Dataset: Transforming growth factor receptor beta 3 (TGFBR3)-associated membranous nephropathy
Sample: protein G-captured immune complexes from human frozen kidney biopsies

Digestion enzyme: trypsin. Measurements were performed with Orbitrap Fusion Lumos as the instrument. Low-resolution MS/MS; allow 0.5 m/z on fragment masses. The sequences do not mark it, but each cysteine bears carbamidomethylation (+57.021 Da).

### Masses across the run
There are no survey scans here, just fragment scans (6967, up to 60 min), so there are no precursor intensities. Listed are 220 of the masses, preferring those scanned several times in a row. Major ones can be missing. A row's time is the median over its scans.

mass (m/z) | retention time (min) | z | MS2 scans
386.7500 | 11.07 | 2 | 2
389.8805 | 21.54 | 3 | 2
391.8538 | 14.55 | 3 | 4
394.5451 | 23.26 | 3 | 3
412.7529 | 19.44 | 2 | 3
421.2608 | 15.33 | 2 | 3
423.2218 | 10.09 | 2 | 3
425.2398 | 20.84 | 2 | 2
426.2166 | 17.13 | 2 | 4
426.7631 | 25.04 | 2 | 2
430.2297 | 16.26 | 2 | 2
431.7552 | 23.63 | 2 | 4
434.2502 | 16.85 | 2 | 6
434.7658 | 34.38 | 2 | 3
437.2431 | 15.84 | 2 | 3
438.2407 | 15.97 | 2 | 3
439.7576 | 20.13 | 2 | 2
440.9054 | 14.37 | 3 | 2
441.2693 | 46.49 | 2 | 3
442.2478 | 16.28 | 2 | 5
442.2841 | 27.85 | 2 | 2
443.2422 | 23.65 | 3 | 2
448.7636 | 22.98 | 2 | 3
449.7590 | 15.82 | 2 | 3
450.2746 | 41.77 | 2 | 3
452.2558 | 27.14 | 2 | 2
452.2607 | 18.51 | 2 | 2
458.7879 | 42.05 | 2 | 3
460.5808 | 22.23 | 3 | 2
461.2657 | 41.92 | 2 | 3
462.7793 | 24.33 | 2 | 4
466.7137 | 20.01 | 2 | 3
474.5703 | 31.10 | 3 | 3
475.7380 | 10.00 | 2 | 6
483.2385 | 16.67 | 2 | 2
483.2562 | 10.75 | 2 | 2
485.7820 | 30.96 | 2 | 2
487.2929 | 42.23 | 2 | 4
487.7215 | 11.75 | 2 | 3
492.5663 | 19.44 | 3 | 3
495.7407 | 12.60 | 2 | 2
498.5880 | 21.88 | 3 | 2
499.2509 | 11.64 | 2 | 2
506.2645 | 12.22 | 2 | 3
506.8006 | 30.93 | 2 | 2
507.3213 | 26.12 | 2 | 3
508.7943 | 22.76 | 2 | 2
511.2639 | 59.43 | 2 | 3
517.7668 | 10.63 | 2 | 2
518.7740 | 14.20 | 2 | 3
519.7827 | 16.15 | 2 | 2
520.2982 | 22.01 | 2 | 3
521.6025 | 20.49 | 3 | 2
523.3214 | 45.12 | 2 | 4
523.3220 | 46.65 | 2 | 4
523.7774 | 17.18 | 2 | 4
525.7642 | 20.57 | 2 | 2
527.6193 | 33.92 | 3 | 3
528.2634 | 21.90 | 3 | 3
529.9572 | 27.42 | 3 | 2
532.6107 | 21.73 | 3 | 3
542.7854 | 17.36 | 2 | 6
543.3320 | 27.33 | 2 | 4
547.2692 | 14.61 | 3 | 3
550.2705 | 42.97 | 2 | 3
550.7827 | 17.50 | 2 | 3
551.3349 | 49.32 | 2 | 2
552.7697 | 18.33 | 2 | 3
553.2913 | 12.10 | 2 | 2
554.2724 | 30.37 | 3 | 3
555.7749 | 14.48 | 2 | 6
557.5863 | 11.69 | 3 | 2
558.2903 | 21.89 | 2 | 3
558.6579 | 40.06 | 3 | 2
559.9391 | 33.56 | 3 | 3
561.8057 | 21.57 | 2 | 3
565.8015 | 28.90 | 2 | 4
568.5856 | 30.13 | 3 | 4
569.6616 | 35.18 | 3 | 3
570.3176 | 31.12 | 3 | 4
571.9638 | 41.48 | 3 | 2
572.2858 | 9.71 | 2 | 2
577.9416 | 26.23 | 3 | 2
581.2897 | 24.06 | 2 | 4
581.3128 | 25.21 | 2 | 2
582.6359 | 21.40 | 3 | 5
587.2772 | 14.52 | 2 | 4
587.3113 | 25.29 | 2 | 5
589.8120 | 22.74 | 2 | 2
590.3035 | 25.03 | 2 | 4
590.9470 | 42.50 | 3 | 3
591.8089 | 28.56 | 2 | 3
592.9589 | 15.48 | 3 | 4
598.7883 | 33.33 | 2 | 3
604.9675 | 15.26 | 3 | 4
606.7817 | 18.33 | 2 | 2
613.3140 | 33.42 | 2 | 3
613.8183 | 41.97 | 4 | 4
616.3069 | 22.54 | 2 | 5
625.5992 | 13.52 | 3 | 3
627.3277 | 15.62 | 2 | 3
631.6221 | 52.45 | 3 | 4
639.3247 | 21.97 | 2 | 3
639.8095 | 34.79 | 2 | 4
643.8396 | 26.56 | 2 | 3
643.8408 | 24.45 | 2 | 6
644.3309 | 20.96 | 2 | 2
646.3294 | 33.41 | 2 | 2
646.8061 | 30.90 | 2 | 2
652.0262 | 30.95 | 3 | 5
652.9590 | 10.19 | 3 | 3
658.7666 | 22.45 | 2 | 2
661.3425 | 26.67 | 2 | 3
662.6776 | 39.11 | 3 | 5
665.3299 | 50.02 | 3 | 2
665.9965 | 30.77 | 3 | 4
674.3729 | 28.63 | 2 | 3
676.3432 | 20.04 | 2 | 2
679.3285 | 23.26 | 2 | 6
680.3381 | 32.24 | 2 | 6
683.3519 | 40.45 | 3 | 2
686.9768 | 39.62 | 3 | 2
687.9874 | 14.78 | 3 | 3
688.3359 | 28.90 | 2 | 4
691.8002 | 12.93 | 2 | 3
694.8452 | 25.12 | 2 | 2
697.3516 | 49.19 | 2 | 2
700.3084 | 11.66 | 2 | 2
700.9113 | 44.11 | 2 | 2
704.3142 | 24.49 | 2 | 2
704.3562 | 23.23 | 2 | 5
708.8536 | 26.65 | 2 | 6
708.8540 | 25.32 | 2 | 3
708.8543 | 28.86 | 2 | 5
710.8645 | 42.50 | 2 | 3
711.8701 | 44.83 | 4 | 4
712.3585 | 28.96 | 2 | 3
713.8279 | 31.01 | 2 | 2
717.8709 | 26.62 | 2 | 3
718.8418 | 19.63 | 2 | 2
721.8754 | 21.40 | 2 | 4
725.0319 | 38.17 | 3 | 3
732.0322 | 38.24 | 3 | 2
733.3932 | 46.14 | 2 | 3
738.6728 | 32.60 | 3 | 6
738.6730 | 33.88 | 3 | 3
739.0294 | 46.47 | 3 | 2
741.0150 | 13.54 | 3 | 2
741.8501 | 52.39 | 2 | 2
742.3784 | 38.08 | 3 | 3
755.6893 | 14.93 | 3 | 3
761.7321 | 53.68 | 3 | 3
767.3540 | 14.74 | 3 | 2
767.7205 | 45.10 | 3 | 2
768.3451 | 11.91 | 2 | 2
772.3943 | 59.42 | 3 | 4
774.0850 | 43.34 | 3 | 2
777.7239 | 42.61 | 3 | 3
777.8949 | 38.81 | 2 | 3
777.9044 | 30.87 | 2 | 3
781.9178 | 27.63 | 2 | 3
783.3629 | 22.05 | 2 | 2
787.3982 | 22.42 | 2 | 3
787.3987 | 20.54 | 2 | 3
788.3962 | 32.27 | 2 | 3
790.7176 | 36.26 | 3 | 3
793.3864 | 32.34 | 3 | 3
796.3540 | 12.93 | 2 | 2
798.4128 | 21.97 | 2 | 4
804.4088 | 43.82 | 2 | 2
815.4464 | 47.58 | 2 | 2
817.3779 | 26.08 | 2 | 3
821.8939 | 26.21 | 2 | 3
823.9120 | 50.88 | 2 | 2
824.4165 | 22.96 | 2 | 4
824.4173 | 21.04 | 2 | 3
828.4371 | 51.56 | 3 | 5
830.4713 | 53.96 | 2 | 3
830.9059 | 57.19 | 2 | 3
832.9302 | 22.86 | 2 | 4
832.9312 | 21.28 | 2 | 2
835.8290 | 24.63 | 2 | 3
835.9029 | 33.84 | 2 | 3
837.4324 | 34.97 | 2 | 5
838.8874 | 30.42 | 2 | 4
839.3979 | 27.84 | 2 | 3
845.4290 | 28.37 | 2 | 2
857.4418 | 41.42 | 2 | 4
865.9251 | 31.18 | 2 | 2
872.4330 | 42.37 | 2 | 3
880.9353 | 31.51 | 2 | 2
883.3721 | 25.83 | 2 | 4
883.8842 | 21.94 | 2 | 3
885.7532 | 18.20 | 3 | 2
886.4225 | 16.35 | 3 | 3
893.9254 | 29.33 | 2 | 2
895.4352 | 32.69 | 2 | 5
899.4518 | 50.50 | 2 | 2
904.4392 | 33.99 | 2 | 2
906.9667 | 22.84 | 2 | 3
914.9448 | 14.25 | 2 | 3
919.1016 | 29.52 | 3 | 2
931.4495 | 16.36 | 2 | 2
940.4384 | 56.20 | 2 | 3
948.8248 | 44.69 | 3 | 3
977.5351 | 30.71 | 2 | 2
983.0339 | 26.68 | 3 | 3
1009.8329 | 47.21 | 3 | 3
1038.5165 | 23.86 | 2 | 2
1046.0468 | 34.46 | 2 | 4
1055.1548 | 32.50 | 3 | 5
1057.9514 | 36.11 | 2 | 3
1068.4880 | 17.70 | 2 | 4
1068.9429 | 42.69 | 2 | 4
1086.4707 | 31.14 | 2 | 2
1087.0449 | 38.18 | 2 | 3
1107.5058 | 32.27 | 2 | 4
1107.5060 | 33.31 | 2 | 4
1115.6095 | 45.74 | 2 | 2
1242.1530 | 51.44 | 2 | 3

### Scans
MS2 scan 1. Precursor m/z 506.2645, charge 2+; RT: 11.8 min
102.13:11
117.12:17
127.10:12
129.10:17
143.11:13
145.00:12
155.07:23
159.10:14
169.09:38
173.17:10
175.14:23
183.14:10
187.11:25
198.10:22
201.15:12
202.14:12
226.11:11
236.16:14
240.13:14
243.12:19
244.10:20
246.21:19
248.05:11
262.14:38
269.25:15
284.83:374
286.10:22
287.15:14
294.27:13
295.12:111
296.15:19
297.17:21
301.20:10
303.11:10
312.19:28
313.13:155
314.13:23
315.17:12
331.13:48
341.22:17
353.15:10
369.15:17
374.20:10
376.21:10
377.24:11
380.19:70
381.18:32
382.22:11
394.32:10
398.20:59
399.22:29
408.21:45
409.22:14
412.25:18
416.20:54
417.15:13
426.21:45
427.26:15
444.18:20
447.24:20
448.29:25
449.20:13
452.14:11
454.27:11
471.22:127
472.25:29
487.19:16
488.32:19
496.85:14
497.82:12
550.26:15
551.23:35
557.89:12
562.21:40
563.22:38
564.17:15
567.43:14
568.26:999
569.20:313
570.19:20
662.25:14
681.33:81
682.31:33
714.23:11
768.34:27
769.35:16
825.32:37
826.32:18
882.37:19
Potential peptides:
  EGGSLPPQAR - very strong, 99%
From: Basement membrane-specific heparan sulfate proteoglycan core protein (HSPG2, P98160)
Assigned peaks:
* 169.09 = b2-H2O
* 175.14 = y1
* 187.11 = b2
* 284.83 = y5 2+
* 313.13 = b4-H2O
* 331.13 = b4
* 416.20 = a5
* 426.21 = b5-H2O
* 427.26 = b5-H2O iso1
* 471.22 = y4
* 472.25 = y4 iso1
* 551.23 = y5-NH3
* 568.26 = y5
* 569.20 = y5 iso1
* 681.33 = y6
* 682.31 = y6 iso1
* 768.34 = y7
* 769.35 = y7 iso1
* 825.32 = y8
* 826.32 = y8 iso1

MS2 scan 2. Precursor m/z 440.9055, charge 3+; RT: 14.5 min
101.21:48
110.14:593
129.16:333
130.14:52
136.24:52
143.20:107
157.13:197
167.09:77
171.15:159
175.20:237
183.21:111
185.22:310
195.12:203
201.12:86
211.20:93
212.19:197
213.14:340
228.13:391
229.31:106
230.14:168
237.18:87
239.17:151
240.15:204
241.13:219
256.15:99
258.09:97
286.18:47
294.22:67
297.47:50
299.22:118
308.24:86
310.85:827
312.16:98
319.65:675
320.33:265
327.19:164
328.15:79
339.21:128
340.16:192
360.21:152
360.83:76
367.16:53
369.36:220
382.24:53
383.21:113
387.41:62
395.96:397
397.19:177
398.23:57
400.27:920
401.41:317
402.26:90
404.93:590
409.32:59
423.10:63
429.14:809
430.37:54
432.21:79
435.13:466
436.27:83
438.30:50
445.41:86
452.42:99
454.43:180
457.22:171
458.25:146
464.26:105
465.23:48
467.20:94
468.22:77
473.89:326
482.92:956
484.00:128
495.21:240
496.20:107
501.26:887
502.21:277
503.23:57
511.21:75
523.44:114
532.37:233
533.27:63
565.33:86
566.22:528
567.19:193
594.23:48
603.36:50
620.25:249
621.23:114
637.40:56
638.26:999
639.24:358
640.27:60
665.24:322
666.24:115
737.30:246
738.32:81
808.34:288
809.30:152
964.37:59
Potential peptides:
  QEVGVAVHTPQR - very strong, 99%
From: Laminin subunit alpha-5 (LAMA5, O15230)
Assigned peaks:
* 110.14 = imm. H
* 175.20 = y1
* 230.14 = a2
* 258.09 = b2
* 286.18 = y2-NH3
* 319.65 = y5 2+
* 369.36 = y6 2+
* 382.24 = y3-H2O
* 400.27 = y3
* 401.41 = y3 iso1
* 404.93 = y7 2+
* 435.13 = precursor-H2O 3+
* 454.43 = y8 2+
* 482.92 = y9 2+
* 495.21 = b5-H2O
* 501.26 = y4
* 502.21 = y4 iso1
* 532.37 = y10 2+
* 620.25 = y5-H2O
* 638.26 = y5
* 639.24 = y5 iso1
* 737.30 = y6
* 738.32 = y6 iso1
* 808.34 = y7
* 809.30 = y7 iso1
* 964.37 = y9

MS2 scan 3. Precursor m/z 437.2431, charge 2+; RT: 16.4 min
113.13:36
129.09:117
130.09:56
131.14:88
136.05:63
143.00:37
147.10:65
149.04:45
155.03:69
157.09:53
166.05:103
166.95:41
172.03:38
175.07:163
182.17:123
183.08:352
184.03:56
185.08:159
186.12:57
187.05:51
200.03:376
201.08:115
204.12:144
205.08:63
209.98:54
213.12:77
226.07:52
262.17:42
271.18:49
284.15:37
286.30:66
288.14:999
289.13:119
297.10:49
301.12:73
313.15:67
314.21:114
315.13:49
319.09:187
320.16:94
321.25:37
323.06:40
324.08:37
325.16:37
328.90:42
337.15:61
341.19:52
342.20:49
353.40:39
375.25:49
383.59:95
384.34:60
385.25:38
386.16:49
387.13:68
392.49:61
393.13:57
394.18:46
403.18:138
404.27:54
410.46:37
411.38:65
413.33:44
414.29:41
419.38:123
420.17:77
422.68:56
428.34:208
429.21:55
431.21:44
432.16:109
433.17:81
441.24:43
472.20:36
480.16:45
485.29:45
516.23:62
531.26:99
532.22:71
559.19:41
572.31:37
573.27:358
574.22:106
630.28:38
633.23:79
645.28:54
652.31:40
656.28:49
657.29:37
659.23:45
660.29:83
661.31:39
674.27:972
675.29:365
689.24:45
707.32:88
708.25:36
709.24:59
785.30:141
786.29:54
Potential peptides:
  AQTGLDIR - very strong, 99%
From: Acyl-coenzyme A synthetase ACSM2B, mitochondrial (ACSM2B, Q68CK6) (or a close relative)
Assigned peaks:
* 157.09 = y1-H2O
* 172.03 = a2
* 175.07 = y1
* 182.17 = b2-H2O
* 183.08 = b2-NH3
* 200.03 = b2
* 284.15 = b3-NH3
* 288.14 = y2
* 301.12 = b3
* 386.16 = y3-NH3
* 403.18 = y3
* 404.27 = y3 iso1
* 428.34 = precursor-H2O 2+
* 516.23 = y4
* 573.27 = y5
* 574.22 = y5 iso1
* 656.28 = y6-H2O
* 674.27 = y6
* 675.29 = y6 iso1

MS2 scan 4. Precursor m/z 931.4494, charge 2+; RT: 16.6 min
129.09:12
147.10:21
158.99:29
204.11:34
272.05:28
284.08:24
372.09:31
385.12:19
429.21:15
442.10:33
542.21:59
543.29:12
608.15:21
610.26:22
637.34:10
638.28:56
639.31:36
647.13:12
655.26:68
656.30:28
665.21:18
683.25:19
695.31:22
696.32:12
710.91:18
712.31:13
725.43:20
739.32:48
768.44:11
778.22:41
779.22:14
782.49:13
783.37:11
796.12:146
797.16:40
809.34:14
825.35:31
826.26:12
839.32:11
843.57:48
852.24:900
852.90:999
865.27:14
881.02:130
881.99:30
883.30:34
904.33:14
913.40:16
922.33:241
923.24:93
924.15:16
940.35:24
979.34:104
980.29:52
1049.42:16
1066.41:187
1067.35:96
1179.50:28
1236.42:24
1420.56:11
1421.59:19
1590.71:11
Potential peptides:
  TGP[+15.9949]P[+15.9949]GPSGISGPP[+15.9949]GP[+15.9949]P[+15.9949]GPAGK - weak, 60%
  TGP[+15.9949]P[+15.9949]GPSGISGP[+15.9949]P[+15.9949]GPP[+15.9949]GPAGK - very weak, 5%
These differ only in where the modification sits.
From: Collagen alpha-2(I) chain (COL1A2, P08123), if the peptide is right
Assigned peaks, assuming the first:
* 147.10 = y1
* 158.99 = b2
* 204.11 = y2
* 272.05 = b3
* 372.09 = y4
* 385.12 = b4
* 442.10 = b5
* 542.21 = y6
* 543.29 = y6 iso1
* 608.15 = b7-H2O
* 638.28 = y7-NH3
* 665.21 = b8-H2O
* 683.25 = b8
* 695.31 = y8-NH3
* 696.32 = y8-NH3 iso1
* 712.31 = y8
* 739.32 = y17 2+
* 778.22 = b9-H2O
* 779.22 = b9-H2O iso1
* 796.12 = y18 2+ or b9
* 825.35 = y9
* 826.26 = y9 iso1
* 852.90 = y19 2+
* 865.27 = b10-H2O
* 881.02 = y20 2+
* 883.30 = b10
* 940.35 = b11
* 979.34 = y11
* 980.29 = y11 iso1
* 1066.41 = y12
* 1067.35 = y12 iso1
* 1236.42 = y14

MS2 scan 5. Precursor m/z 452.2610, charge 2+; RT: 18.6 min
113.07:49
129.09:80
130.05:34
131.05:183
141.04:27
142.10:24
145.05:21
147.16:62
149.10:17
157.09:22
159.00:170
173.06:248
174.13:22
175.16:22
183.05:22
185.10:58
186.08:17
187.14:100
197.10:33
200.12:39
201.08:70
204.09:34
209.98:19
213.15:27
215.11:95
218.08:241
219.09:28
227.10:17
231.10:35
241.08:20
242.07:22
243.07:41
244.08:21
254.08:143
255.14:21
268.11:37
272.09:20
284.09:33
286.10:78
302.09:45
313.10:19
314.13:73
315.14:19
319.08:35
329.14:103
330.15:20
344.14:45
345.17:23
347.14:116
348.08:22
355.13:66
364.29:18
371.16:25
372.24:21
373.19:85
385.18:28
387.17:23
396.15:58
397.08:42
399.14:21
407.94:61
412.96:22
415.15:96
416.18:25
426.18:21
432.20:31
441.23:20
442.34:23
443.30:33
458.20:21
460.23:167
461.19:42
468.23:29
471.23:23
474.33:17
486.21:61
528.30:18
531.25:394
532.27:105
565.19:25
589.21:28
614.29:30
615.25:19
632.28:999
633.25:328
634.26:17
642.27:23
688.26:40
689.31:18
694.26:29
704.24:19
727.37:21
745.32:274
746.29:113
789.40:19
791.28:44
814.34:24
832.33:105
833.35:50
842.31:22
Potential peptides:
  ASITALEAK - very strong, 99%
From: Myosin-9 (MYH9, P35579)
Assigned peaks:
* 129.09 = y1-H2O
* 131.05 = a2
* 141.04 = b2-H2O
* 147.16 = y1
* 159.00 = b2
* 200.12 = y2-H2O
* 201.08 = y2-NH3
* 218.08 = y2
* 254.08 = b3-H2O
* 329.14 = y3-H2O
* 347.14 = y3
* 355.13 = b4-H2O
* 373.19 = b4
* 426.18 = b5-H2O
* 460.23 = y4
* 461.19 = y4 iso1
* 531.25 = y5
* 532.27 = y5 iso1
* 614.29 = y6-H2O
* 632.28 = y6
* 633.25 = y6 iso1
* 727.37 = y7-H2O
* 745.32 = y7
* 746.29 = y7 iso1
* 832.33 = y8
* 833.35 = y8 iso1

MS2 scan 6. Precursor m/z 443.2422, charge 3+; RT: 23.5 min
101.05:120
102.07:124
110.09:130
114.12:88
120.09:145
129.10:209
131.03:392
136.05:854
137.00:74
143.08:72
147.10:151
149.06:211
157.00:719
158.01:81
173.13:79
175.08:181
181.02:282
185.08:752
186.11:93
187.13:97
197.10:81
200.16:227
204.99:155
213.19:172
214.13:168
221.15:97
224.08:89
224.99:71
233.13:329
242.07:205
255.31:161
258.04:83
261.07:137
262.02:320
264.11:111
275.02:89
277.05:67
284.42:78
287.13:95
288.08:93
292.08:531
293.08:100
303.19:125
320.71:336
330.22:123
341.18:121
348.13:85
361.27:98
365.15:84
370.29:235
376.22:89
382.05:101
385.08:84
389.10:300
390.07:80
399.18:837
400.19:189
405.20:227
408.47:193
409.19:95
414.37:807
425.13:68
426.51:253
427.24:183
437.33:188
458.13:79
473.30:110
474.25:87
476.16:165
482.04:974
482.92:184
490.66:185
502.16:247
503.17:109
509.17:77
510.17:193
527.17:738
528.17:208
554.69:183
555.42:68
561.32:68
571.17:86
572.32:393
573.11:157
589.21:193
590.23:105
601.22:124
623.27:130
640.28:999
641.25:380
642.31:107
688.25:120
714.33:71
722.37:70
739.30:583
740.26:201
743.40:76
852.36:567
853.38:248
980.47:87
Potential peptides:
  SPYQLVLQHSR - very strong, 99%
From: Transforming growth factor-beta-induced protein ig-h3 (TGFBI, Q15582)
Assigned peaks:
* 110.09 = imm. H
* 136.05 = imm. Y
* 157.00 = a2 or y1-H2O
* 175.08 = y1
* 185.08 = b2
* 200.16 = y3 2+
* 262.02 = y2
* 320.71 = y5 2+
* 348.13 = b3
* 370.29 = y6 2+
* 382.05 = y3-NH3 or y9 3+
* 399.18 = y3
* 400.19 = y3 iso1
* 414.37 = y10 3+
* 437.33 = precursor-H2O 3+
* 458.13 = b4-H2O
* 476.16 = b4
* 490.66 = y8 2+
* 509.17 = y4-H2O
* 510.17 = y4-NH3
* 527.17 = y4
* 528.17 = y4 iso1
* 571.17 = b5-H2O
* 572.32 = y9 2+
* 589.21 = b5
* 640.28 = y5
* 641.25 = y5 iso1
* 688.25 = b6
* 722.37 = y6-NH3
* 739.30 = y6
* 740.26 = y6 iso1
* 852.36 = y7
* 853.38 = y7 iso1
* 980.47 = y8

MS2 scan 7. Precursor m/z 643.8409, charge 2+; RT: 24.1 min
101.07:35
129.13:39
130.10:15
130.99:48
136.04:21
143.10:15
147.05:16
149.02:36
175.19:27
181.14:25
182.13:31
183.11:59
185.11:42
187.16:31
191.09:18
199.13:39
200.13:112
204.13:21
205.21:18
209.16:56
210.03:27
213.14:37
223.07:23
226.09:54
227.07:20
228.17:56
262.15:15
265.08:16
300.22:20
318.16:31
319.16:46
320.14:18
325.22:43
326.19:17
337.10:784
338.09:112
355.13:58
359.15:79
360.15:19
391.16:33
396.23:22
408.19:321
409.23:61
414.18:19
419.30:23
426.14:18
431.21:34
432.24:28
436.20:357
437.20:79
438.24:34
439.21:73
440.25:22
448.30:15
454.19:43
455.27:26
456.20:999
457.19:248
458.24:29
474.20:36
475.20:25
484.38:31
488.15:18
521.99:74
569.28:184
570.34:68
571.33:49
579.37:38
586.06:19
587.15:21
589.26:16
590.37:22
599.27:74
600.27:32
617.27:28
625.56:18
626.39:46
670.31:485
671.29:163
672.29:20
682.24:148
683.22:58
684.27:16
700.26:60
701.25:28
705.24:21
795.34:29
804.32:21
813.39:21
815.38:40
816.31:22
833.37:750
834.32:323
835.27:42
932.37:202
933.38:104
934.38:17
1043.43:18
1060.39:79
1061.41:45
Potential peptides:
  EPQVYTLPPSR - very strong, 99%
From: Immunoglobulin gamma-1 heavy chain (P0DOX5) (or a close relative)
Assigned peaks:
* 136.04 = imm. Y
* 175.19 = y1
* 199.13 = a2
* 227.07 = b2
* 337.10 = b3-H2O
* 355.13 = b3
* 359.15 = y3
* 360.15 = y3 iso1
* 408.19 = y7-H2O 2+
* 436.20 = b4-H2O
* 439.21 = y4-NH3
* 440.25 = y4-NH3 iso1
* 454.19 = b4
* 456.20 = y4
* 457.19 = y4 iso1
* 569.28 = y5
* 570.34 = y5 iso1
* 599.27 = b5-H2O
* 617.27 = b5
* 670.31 = y6
* 671.29 = y6 iso1
* 700.26 = b6-H2O
* 813.39 = b7-H2O
* 815.38 = y7-H2O
* 833.37 = y7
* 834.32 = y7 iso1
* 932.37 = y8
* 933.38 = y8 iso1

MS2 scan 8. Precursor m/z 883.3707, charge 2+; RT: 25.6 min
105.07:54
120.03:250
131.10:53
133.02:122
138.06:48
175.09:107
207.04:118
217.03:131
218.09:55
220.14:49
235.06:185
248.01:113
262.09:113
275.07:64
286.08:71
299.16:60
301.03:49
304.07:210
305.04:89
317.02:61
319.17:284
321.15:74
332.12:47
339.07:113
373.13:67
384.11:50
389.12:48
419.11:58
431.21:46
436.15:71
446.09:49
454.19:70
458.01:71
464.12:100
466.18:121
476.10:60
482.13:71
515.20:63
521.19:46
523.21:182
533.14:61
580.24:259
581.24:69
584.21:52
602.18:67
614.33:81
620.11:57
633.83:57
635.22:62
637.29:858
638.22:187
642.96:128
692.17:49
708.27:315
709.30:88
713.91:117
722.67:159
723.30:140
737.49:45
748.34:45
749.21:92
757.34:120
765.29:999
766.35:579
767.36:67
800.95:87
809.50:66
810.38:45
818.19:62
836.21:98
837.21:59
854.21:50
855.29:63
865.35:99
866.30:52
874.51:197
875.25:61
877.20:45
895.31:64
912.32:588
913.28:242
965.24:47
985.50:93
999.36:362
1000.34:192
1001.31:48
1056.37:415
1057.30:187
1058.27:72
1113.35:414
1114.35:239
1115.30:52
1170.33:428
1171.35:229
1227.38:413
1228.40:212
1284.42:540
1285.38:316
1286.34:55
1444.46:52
Potential peptides:
  FSSCGGGGGSFGAGGGFGSR - very strong, 99%
From: Keratin, type II cytoskeletal 1 (KRT1, P04264) (or a close relative), a common contaminant
Assigned peaks:
* 175.09 = y1
* 207.04 = a2
* 217.03 = b2-H2O
* 235.06 = b2
* 262.09 = y2
* 301.03 = y3-H2O
* 304.07 = b3-H2O
* 319.17 = y3
* 454.19 = a4
* 464.12 = b4-H2O
* 466.18 = y4
* 482.13 = b4
* 521.19 = b5-H2O
* 523.21 = y5
* 580.24 = y6
* 581.24 = y6 iso1
* 614.33 = y15 2+
* 620.11 = y7-NH3
* 635.22 = b7-H2O
* 637.29 = y7
* 638.22 = y7 iso1
* 642.96 = y16 2+
* 692.17 = b8-H2O
* 708.27 = y8
* 709.30 = y8 iso1
* 713.91 = y17-H2O 2+
* 722.67 = y17 2+
* 748.34 = y9-NH3
* 749.21 = b9-H2O
* 757.34 = y18-H2O 2+
* 765.29 = y9
* 766.35 = y9 iso1
* 800.95 = y19-H2O 2+
* 836.21 = b10-H2O
* 837.21 = b10-H2O iso1
* 854.21 = b10
* 874.51 = precursor-H2O 2+
* 895.31 = y10-NH3
* 912.32 = y10
* 913.28 = y10 iso1
* 999.36 = y11
* 1000.34 = y11 iso1
* 1056.37 = y12
* 1057.30 = y12 iso1
* 1113.35 = y13
* 1114.35 = y13 iso1
* 1170.33 = y14
* 1171.35 = y14 iso1
* 1227.38 = y15
* 1228.40 = y15 iso1
* 1284.42 = y16
* 1285.38 = y16 iso1
* 1444.46 = y17

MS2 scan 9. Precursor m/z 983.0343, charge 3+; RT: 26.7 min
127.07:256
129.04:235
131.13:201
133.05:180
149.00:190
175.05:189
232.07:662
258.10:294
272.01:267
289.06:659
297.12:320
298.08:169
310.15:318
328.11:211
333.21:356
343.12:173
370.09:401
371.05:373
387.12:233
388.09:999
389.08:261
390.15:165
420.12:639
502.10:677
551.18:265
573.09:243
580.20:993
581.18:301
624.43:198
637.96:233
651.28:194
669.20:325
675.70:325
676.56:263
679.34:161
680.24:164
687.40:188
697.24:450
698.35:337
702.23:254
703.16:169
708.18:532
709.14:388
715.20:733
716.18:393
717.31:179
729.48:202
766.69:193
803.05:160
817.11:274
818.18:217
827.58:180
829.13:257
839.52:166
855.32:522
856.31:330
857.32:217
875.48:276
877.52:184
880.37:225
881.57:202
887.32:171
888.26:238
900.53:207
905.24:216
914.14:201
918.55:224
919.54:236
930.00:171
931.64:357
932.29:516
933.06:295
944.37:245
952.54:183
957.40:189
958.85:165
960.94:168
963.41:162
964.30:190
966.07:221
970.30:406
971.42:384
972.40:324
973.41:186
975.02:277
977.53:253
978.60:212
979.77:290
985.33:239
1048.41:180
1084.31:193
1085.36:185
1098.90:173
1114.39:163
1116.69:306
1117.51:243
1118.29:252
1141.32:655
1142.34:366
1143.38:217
Potential peptides:
  QCVPTEPCEDAEDDCGNDFQCSTGR - very strong, 99%
From: Complement component C9 (C9, P02748)
Assigned peaks:
* 175.05 = y1
* 232.07 = y2
* 272.01 = b2-NH3
* 289.06 = b2
* 333.21 = y3
* 370.09 = b3-H2O
* 388.09 = b3
* 389.08 = b3 iso1
* 420.12 = y4
* 580.20 = y5
* 581.18 = y5 iso1
* 697.24 = b6-H2O
* 708.18 = y6
* 715.20 = b6
* 716.18 = b6 iso1
* 766.69 = y13 2+ or b13 2+
* 855.32 = y7
* 856.31 = y7 iso1
* 932.29 = b16 2+
* 944.37 = a8
* 970.30 = y8
* 1084.31 = y9 or b9-NH3
* 1116.69 = y19 2+
* 1141.32 = y10
* 1142.34 = y10 iso1

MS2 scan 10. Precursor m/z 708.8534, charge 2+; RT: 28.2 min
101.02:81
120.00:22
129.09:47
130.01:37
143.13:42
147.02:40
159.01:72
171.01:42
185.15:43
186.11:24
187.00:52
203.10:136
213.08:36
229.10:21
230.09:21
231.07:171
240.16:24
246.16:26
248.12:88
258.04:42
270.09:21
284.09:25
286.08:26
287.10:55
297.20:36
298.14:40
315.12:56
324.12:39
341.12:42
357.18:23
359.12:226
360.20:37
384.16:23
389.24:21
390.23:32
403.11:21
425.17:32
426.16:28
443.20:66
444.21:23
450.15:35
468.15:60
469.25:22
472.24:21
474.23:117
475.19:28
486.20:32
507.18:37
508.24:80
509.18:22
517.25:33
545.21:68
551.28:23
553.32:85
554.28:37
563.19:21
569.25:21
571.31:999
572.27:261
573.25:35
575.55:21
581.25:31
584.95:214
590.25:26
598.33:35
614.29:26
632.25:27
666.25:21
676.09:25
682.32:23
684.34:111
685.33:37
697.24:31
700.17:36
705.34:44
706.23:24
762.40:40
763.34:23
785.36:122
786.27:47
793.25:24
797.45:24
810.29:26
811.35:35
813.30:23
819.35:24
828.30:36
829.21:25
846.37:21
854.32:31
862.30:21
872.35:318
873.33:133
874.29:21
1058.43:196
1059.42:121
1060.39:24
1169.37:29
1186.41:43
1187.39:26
Potential peptides:
  TEQWSTLPPETK - very strong, 99%
From: Complement C4-A (C4A, P0C0L4) (or a close relative)
Assigned peaks:
* 129.09 = y1-H2O
* 147.02 = y1
* 159.01 = imm. W
* 203.10 = a2
* 213.08 = b2-H2O
* 230.09 = y2-H2O
* 231.07 = b2
* 248.12 = y2
* 341.12 = b3-H2O
* 359.12 = b3
* 474.23 = y4
* 475.19 = y4 iso1
* 517.25 = a4
* 545.21 = b4
* 553.32 = y5-H2O
* 571.31 = y5
* 572.27 = y5 iso1
* 584.95 = y10-H2O 2+
* 614.29 = b5-H2O
* 632.25 = b5
* 684.34 = y6
* 685.33 = y6 iso1
* 785.36 = y7
* 786.27 = y7 iso1
* 828.30 = b7-H2O
* 846.37 = b7
* 872.35 = y8
* 873.33 = y8 iso1
* 1058.43 = y9
* 1059.42 = y9 iso1

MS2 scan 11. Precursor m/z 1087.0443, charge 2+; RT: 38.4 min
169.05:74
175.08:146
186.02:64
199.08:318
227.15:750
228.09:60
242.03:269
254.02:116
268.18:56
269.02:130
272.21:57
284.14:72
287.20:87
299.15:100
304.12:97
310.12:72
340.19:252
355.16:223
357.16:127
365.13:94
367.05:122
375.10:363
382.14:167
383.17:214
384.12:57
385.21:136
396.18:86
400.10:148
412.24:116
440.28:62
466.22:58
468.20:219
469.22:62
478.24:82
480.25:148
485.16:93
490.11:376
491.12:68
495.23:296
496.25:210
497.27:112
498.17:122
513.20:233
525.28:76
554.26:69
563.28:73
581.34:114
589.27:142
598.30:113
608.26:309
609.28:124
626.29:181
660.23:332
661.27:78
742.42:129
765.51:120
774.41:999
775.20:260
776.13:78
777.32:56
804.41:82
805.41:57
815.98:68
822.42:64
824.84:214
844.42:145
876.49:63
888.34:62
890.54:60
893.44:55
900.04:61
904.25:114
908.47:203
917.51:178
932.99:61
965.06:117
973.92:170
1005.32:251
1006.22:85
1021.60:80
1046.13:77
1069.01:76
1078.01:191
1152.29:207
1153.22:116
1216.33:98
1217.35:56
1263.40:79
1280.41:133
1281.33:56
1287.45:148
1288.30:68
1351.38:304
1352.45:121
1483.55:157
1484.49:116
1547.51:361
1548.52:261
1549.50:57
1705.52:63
Potential peptides:
  ILLQGTPVAQM[+15.9949]TEDAVDAER - very strong, 99%
From: Complement C3 (C3, P01024)
Assigned peaks:
* 175.08 = y1
* 199.08 = a2
* 227.15 = b2
* 304.12 = y2
* 340.19 = b3
* 357.16 = y3-H2O
* 375.10 = y3
* 440.28 = a4
* 468.20 = b4
* 469.22 = b4 iso1
* 490.11 = y4
* 491.12 = y4 iso1
* 525.28 = b5
* 589.27 = y5
* 598.30 = a6
* 608.26 = b6-H2O
* 626.29 = b6
* 660.23 = y6
* 661.27 = y6 iso1
* 774.41 = y14 2+
* 804.41 = b8-H2O
* 822.42 = b8
* 824.84 = y15 2+
* 844.42 = y16-H2O 2+
* 876.49 = b9-NH3
* 893.44 = b9
* 904.25 = y8
* 908.47 = y17-H2O 2+
* 917.51 = y17 2+
* 973.92 = y18 2+
* 1005.32 = y9
* 1006.22 = y9 iso1
* 1021.60 = b10 or y19-H2O 2+
* 1078.01 = precursor-H2O 2+
* 1152.29 = y10
* 1153.22 = y10 iso1
* 1263.40 = y11-NH3
* 1280.41 = y11
* 1281.33 = y11 iso1
* 1351.38 = y12
* 1352.45 = y12 iso1
* 1547.51 = y14
* 1548.52 = y14 iso1
* 1705.52 = y16

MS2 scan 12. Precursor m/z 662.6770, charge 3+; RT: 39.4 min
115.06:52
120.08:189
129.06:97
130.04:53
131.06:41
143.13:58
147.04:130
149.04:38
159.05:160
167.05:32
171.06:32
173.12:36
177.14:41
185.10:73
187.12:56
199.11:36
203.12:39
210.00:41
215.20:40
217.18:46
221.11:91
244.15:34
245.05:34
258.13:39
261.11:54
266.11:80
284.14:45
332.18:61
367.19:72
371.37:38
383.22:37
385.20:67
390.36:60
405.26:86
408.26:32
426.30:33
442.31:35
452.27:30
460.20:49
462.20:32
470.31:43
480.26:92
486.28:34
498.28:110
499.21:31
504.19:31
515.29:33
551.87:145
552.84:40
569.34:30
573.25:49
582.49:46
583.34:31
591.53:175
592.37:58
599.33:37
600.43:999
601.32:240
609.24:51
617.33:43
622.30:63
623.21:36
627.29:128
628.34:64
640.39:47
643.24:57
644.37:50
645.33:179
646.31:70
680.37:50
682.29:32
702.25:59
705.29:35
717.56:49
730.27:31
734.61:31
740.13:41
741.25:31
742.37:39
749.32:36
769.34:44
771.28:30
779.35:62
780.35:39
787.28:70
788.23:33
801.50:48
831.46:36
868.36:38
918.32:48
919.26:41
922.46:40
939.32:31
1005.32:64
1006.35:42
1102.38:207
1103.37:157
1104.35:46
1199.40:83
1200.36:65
Potential peptides:
  AAPSVTLFPPSSEELQANK - very strong, 99%
From: Immunoglobulin lambda constant 2 (IGLC2, P0DOY2) (or a close relative)
Assigned peaks:
* 120.08 = imm. F
* 129.06 = y1-H2O
* 147.04 = y1
* 261.11 = y2
* 460.20 = y4
* 551.87 = y10 2+
* 573.25 = y5
* 600.43 = y11 2+
* 702.25 = y6
* 730.27 = y13 2+
* 787.28 = b8
* 788.23 = b8 iso1
* 918.32 = y8
* 922.46 = y17 2+
* 1005.32 = y9
* 1006.35 = y9 iso1
* 1102.38 = y10
* 1103.37 = y10 iso1
* 1199.40 = y11
* 1200.36 = y11 iso1

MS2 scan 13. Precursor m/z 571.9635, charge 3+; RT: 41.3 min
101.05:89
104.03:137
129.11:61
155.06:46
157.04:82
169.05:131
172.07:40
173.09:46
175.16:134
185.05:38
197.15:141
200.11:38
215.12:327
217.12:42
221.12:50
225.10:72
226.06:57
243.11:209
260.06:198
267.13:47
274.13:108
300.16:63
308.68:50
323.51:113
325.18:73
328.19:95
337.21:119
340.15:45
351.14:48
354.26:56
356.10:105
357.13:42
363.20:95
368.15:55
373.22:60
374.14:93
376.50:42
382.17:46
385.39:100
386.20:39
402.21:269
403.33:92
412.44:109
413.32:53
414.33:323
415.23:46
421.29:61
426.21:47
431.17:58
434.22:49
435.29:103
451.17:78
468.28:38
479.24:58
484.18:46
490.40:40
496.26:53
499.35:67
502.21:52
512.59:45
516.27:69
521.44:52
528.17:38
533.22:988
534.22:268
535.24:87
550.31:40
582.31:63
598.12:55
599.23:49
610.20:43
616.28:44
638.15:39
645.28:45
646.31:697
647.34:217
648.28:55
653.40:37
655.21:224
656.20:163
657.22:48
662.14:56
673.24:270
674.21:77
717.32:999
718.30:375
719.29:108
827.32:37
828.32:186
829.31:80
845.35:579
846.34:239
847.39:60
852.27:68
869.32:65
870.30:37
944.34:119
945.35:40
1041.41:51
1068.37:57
Potential peptides:
  EIMQNGPVQAIMQVR - very strong, 99%
From: Tubulointerstitial nephritis antigen (TINAG, Q9UJW2)
Assigned peaks:
* 104.03 = imm. M
* 157.04 = y1-H2O
* 175.16 = y1
* 215.12 = a2
* 225.10 = b2-H2O
* 243.11 = b2
* 274.13 = y2
* 337.21 = b6 2+
* 356.10 = b3-H2O
* 374.14 = b3
* 402.21 = y3
* 403.33 = y3 iso1
* 435.29 = b8 2+
* 484.18 = b4-H2O
* 502.21 = b4
* 521.44 = y9 2+
* 533.22 = y4
* 534.22 = y4 iso1
* 616.28 = b5
* 646.31 = y5
* 647.34 = y5 iso1
* 655.21 = b6-H2O
* 673.24 = b6
* 674.21 = b6 iso1
* 717.32 = y6
* 718.30 = y6 iso1
* 845.35 = y7
* 846.34 = y7 iso1
* 869.32 = b8
* 870.30 = b8 iso1
* 944.34 = y8
* 945.35 = y8 iso1
* 1068.37 = b10

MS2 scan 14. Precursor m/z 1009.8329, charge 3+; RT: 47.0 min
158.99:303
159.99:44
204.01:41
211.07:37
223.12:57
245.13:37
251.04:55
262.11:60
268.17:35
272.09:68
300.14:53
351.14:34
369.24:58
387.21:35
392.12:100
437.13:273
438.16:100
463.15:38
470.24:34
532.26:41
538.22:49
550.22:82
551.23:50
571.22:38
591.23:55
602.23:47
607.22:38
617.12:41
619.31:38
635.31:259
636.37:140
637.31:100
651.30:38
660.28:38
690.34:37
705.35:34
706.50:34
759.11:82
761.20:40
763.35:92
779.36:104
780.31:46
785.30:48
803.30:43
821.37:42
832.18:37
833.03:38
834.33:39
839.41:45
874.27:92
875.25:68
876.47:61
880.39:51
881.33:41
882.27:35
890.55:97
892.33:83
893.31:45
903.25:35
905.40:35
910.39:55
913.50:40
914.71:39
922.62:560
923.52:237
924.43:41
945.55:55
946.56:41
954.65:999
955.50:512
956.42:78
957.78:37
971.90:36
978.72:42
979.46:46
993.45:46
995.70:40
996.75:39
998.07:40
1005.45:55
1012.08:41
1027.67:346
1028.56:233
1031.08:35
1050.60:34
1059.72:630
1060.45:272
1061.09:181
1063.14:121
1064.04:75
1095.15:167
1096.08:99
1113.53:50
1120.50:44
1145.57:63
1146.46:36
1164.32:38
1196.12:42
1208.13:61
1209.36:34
Potential peptides:
  SYWLSTTAPLPM[+15.9949]M[+15.9949]PVAEDEIKPYISR - very strong, 99%
From: Collagen alpha-2(IV) chain (COL4A2, P08572)
Assigned peaks:
* 158.99 = imm. W
* 223.12 = a2
* 251.04 = b2
* 262.11 = y2
* 437.13 = b3
* 438.16 = b3 iso1
* 532.26 = b4-H2O
* 538.22 = y4
* 550.22 = b4
* 635.31 = y5
* 636.37 = y5 iso1
* 759.11 = y13 2+
* 763.35 = y6
* 839.41 = b7
* 892.33 = b8-H2O
* 893.31 = b8-H2O iso1
* 910.39 = b8
* 954.65 = y16 2+ or b17 2+
* 1005.45 = y8
* 1059.72 = y18 2+
* 1095.15 = y19 2+
* 1145.57 = y20 2+
* 1196.12 = y21 2+

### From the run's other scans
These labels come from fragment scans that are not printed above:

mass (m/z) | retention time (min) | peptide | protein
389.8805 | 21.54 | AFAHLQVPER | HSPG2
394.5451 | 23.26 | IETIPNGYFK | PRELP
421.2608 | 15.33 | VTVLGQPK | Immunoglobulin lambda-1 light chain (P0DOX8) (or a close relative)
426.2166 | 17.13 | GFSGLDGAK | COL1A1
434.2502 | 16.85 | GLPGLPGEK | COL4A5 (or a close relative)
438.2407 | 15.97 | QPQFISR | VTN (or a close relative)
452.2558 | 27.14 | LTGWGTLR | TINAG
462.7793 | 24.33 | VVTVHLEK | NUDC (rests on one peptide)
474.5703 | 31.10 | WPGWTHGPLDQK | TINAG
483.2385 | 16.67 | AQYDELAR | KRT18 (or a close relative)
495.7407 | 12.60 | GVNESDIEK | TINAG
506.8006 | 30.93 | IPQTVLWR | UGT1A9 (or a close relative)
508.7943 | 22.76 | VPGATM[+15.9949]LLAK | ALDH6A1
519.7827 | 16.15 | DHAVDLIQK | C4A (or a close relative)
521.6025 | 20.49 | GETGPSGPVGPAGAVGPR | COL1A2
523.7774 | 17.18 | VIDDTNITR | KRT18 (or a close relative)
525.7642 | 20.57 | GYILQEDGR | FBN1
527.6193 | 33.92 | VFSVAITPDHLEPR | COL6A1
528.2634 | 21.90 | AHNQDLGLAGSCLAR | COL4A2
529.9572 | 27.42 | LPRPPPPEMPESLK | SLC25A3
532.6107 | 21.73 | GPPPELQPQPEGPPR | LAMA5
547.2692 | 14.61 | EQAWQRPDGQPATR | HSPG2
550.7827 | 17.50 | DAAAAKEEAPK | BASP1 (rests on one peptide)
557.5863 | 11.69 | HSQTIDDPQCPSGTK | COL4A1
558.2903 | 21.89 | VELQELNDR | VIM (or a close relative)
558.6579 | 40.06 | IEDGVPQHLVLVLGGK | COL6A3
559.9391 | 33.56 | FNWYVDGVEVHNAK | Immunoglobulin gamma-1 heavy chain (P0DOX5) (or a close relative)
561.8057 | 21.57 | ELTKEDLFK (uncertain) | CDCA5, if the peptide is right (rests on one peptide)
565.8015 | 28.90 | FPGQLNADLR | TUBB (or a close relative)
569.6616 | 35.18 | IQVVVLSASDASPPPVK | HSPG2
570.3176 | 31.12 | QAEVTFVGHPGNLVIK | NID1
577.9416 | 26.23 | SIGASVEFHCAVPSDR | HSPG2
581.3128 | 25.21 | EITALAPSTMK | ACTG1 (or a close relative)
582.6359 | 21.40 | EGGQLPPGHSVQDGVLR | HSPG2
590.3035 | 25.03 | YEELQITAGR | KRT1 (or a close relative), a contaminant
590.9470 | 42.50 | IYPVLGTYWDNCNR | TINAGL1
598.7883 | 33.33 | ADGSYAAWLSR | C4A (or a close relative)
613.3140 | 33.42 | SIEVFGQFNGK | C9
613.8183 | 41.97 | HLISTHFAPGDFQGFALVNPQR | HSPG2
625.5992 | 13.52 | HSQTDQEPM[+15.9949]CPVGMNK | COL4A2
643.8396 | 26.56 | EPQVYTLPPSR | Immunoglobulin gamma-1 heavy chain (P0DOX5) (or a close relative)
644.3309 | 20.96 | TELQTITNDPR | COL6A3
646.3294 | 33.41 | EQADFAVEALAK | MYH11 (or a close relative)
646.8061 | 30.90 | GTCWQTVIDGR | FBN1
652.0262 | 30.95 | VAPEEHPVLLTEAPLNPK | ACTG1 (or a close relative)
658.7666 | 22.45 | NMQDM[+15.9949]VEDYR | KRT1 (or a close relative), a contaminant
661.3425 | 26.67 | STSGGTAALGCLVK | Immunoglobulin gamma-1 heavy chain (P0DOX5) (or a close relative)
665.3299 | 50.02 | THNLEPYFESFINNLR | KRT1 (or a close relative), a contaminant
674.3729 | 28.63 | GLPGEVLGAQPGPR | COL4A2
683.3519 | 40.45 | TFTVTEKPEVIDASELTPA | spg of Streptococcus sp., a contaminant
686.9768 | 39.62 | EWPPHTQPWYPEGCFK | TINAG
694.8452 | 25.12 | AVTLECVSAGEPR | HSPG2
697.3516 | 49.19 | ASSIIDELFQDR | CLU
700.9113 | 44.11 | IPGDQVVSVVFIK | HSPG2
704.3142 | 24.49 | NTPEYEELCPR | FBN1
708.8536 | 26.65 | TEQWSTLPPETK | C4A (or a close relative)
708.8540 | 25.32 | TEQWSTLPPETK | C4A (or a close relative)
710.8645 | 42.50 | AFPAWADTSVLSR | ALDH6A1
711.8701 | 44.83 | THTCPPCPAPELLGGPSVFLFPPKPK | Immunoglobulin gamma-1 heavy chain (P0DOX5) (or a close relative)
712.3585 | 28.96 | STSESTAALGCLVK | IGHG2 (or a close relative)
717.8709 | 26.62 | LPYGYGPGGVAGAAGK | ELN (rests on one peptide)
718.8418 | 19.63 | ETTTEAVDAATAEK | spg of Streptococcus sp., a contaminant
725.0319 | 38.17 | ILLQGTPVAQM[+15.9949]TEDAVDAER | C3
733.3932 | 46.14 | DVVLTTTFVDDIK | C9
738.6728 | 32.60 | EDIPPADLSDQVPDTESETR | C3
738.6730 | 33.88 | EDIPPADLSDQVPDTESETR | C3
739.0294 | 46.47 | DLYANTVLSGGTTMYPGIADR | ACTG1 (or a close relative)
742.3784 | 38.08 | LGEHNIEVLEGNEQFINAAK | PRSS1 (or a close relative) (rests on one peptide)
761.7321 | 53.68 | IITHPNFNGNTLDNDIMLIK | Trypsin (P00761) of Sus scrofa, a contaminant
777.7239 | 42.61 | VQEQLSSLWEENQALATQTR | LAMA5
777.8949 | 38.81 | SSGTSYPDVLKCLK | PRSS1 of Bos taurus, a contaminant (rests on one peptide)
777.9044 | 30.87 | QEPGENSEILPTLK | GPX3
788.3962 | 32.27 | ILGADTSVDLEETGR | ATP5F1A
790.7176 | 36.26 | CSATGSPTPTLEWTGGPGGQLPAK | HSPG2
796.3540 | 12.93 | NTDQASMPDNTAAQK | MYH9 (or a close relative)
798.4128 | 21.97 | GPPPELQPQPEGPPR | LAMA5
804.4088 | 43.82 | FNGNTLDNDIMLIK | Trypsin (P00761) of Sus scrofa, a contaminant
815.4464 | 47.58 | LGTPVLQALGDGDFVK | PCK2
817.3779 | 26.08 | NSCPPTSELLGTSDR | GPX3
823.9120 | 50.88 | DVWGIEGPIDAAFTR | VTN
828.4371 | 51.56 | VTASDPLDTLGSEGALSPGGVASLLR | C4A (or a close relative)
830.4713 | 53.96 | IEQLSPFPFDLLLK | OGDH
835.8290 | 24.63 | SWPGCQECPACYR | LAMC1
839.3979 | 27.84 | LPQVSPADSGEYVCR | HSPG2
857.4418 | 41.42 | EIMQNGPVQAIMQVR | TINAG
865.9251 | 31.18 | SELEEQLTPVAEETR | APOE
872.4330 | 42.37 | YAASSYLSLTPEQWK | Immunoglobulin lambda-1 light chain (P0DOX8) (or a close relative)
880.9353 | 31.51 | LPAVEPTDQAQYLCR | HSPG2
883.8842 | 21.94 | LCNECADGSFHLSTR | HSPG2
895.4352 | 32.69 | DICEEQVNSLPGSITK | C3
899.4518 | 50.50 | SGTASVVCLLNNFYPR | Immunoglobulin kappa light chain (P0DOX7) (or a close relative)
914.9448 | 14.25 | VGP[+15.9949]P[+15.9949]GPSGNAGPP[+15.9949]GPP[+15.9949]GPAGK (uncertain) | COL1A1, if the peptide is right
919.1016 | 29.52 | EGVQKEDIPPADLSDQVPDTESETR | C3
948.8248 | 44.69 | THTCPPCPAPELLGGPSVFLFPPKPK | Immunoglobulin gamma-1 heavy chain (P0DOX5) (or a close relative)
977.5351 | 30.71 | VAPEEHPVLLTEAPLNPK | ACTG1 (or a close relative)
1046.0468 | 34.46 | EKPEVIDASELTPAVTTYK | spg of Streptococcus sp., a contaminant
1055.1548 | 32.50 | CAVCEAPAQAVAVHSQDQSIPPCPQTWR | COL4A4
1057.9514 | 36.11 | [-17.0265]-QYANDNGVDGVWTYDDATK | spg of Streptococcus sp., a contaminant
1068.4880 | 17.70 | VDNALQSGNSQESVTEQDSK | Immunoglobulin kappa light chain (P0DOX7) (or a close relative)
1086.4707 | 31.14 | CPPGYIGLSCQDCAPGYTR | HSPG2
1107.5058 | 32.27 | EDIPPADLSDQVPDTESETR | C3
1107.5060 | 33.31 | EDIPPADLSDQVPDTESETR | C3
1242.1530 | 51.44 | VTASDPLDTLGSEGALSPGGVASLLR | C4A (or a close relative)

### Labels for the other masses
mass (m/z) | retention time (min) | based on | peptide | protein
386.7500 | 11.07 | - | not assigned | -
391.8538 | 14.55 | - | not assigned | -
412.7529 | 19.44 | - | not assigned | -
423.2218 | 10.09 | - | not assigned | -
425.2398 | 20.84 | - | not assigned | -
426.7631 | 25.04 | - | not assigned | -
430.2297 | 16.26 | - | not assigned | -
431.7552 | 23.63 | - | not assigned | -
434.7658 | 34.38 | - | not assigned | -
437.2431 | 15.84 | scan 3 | AQTGLDIR | ACSM2B (or a close relative)
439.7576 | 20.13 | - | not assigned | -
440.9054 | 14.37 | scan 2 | QEVGVAVHTPQR | LAMA5
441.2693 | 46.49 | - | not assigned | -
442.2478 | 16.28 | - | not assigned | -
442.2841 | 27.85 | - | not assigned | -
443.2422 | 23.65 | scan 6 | SPYQLVLQHSR | TGFBI
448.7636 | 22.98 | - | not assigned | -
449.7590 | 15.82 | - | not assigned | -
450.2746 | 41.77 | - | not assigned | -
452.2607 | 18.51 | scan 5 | ASITALEAK | MYH9
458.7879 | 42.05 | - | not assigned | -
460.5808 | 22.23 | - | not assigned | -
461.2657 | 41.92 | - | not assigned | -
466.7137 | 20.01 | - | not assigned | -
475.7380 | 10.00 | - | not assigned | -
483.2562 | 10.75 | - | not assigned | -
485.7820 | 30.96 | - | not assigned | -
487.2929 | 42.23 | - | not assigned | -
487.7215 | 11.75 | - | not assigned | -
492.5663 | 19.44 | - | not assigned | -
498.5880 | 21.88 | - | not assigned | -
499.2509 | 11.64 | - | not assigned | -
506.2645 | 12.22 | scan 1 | EGGSLPPQAR | HSPG2
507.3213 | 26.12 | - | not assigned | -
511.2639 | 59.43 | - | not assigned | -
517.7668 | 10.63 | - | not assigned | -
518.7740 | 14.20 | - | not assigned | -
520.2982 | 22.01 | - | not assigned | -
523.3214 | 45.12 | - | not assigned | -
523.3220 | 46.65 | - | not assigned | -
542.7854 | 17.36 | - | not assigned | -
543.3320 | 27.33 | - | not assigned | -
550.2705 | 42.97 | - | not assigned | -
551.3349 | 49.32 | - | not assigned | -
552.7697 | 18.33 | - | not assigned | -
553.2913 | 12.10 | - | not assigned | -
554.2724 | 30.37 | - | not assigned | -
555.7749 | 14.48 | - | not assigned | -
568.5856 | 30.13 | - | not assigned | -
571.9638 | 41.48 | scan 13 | EIMQNGPVQAIMQVR | TINAG
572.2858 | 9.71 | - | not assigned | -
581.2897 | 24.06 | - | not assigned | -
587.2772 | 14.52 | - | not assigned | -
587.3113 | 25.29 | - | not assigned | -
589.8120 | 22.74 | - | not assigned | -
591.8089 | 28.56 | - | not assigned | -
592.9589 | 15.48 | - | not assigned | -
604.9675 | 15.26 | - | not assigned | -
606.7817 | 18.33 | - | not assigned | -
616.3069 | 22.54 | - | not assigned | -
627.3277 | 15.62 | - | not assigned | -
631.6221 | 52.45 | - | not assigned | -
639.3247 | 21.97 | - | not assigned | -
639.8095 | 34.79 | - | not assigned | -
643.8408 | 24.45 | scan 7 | EPQVYTLPPSR | Immunoglobulin gamma-1 heavy chain (P0DOX5) (or a close relative)
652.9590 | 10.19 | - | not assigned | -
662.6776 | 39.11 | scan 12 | AAPSVTLFPPSSEELQANK | IGLC2 (or a close relative)
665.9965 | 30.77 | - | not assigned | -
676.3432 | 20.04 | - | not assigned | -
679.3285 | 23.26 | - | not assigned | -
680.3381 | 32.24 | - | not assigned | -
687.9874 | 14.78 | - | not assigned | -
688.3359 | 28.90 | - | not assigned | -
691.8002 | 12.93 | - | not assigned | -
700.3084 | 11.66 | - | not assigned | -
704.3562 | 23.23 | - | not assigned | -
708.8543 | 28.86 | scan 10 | TEQWSTLPPETK | C4A (or a close relative)
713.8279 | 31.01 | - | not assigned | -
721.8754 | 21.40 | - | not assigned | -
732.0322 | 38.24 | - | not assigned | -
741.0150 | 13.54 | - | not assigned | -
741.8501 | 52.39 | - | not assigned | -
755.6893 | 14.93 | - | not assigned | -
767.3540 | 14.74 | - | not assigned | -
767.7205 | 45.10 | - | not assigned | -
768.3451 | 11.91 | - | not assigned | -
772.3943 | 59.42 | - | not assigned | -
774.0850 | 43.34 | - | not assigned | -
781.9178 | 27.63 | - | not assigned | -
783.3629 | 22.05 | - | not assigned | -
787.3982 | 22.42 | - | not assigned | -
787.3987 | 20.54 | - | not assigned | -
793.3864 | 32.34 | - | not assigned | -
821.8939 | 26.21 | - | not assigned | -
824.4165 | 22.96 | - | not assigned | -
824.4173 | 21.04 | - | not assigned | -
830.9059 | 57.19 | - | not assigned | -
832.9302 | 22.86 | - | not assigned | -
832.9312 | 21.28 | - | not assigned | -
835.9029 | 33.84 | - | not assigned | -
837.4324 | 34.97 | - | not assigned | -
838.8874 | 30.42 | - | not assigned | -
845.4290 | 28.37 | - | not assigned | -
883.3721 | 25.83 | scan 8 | FSSCGGGGGSFGAGGGFGSR | KRT1 (or a close relative), a contaminant
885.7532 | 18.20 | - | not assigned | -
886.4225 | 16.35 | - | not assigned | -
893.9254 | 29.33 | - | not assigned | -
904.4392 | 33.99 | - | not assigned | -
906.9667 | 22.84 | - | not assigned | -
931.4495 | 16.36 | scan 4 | TGP[+15.9949]P[+15.9949]GPSGISGPP[+15.9949]GP[+15.9949]P[+15.9949]GPAGK (uncertain) | COL1A2, if the peptide is right
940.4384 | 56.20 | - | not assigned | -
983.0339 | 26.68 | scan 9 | QCVPTEPCEDAEDDCGNDFQCSTGR | C9
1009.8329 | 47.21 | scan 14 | SYWLSTTAPLPM[+15.9949]M[+15.9949]PVAEDEIKPYISR | COL4A2
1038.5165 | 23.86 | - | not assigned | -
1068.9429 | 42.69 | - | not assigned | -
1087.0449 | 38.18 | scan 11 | ILLQGTPVAQM[+15.9949]TEDAVDAER | C3
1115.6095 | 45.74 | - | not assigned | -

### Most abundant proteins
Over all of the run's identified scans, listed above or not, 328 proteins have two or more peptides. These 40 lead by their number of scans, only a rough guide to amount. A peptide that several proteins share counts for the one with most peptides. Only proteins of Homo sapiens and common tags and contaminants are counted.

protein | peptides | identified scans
Basement membrane-specific heparan sulfate proteoglycan core protein (HSPG2, P98160) | 118 | 234
Laminin subunit alpha-5 (LAMA5, O15230) | 81 | 132
Collagen alpha-3(VI) chain (COL6A3, P12111) | 71 | 107
Fibrillin-1 (FBN1, P35555) | 67 | 104
Complement C3 (C3, P01024) | 29 | 100
Immunoglobulin G-binding protein G (spg, P06654, Streptococcus sp.), a common contaminant | 15 | 98
Trypsin (P00761, Sus scrofa), a common contaminant | 11 | 92
Myosin-9 (MYH9, P35579) | 60 | 87
Laminin subunit beta-2 (LAMB2, P55268) | 56 | 86
Laminin subunit gamma-1 (LAMC1, P11047) | 46 | 76
Myosin-11 (MYH11, P35749) | 51 | 63
Complement C4-A (C4A, P0C0L4) | 18 | 61
Keratin, type II cytoskeletal 1 (KRT1, P04264), a common contaminant | 30 | 49
FRAS1-related extracellular matrix protein 2 (FREM2, Q5SZK8) | 41 | 48
Immunoglobulin gamma-1 heavy chain (P0DOX5) (or a close relative) | 15 | 46
Agrin (AGRN, O00468) | 38 | 45
Collagen alpha-2(IV) chain (COL4A2, P08572) | 19 | 45
Tubulointerstitial nephritis antigen (TINAG, Q9UJW2) | 16 | 39
Complement C5 (C5, P01031) | 31 | 38
EMILIN-1 (EMILIN1, Q9Y6C2) | 27 | 38
Transforming growth factor-beta-induced protein ig-h3 (TGFBI, Q15582) | 25 | 38
Laminin subunit beta-1 (LAMB1, P07942) | 31 | 37
Collagen alpha-1(I) chain (COL1A1, P02452) | 15 | 37
Albumin (ALB, P02768) | 29 | 36
Keratin, type I cytoskeletal 10 (KRT10, P13645), a common contaminant | 28 | 35
Collagen alpha-1(VI) chain (COL6A1, P12109) | 23 | 35
Nidogen-1 (NID1, P14543) | 28 | 34
Fibronectin (FN1, P02751) | 26 | 33
Myosin-10 (MYH10, P35580) | 28 | 32
Actin, cytoplasmic 2 (ACTG1, P63261) (or a close relative) | 15 | 31
Immunoglobulin kappa light chain (P0DOX7) (or a close relative) | 6 | 31
Plectin (PLEC, Q15149) | 30 | 30
Keratin, type I cytoskeletal 9 (KRT9, P35527), a common contaminant | 20 | 29
Low-density lipoprotein receptor-related protein 2 (LRP2, P98164) | 28 | 28
Periostin (POSTN, Q15063) | 20 | 28
Complement component C9 (C9, P02748) | 17 | 28
Cubilin (CUBN, O60494) | 24 | 26
Sodium/potassium-transporting ATPase subunit alpha-1 (ATP1A1, P05023) | 20 | 26
Collagen alpha-2(VI) chain (COL6A2, P12110) | 16 | 24
Clathrin heavy chain 1 (CLTC, Q00610) | 22 | 23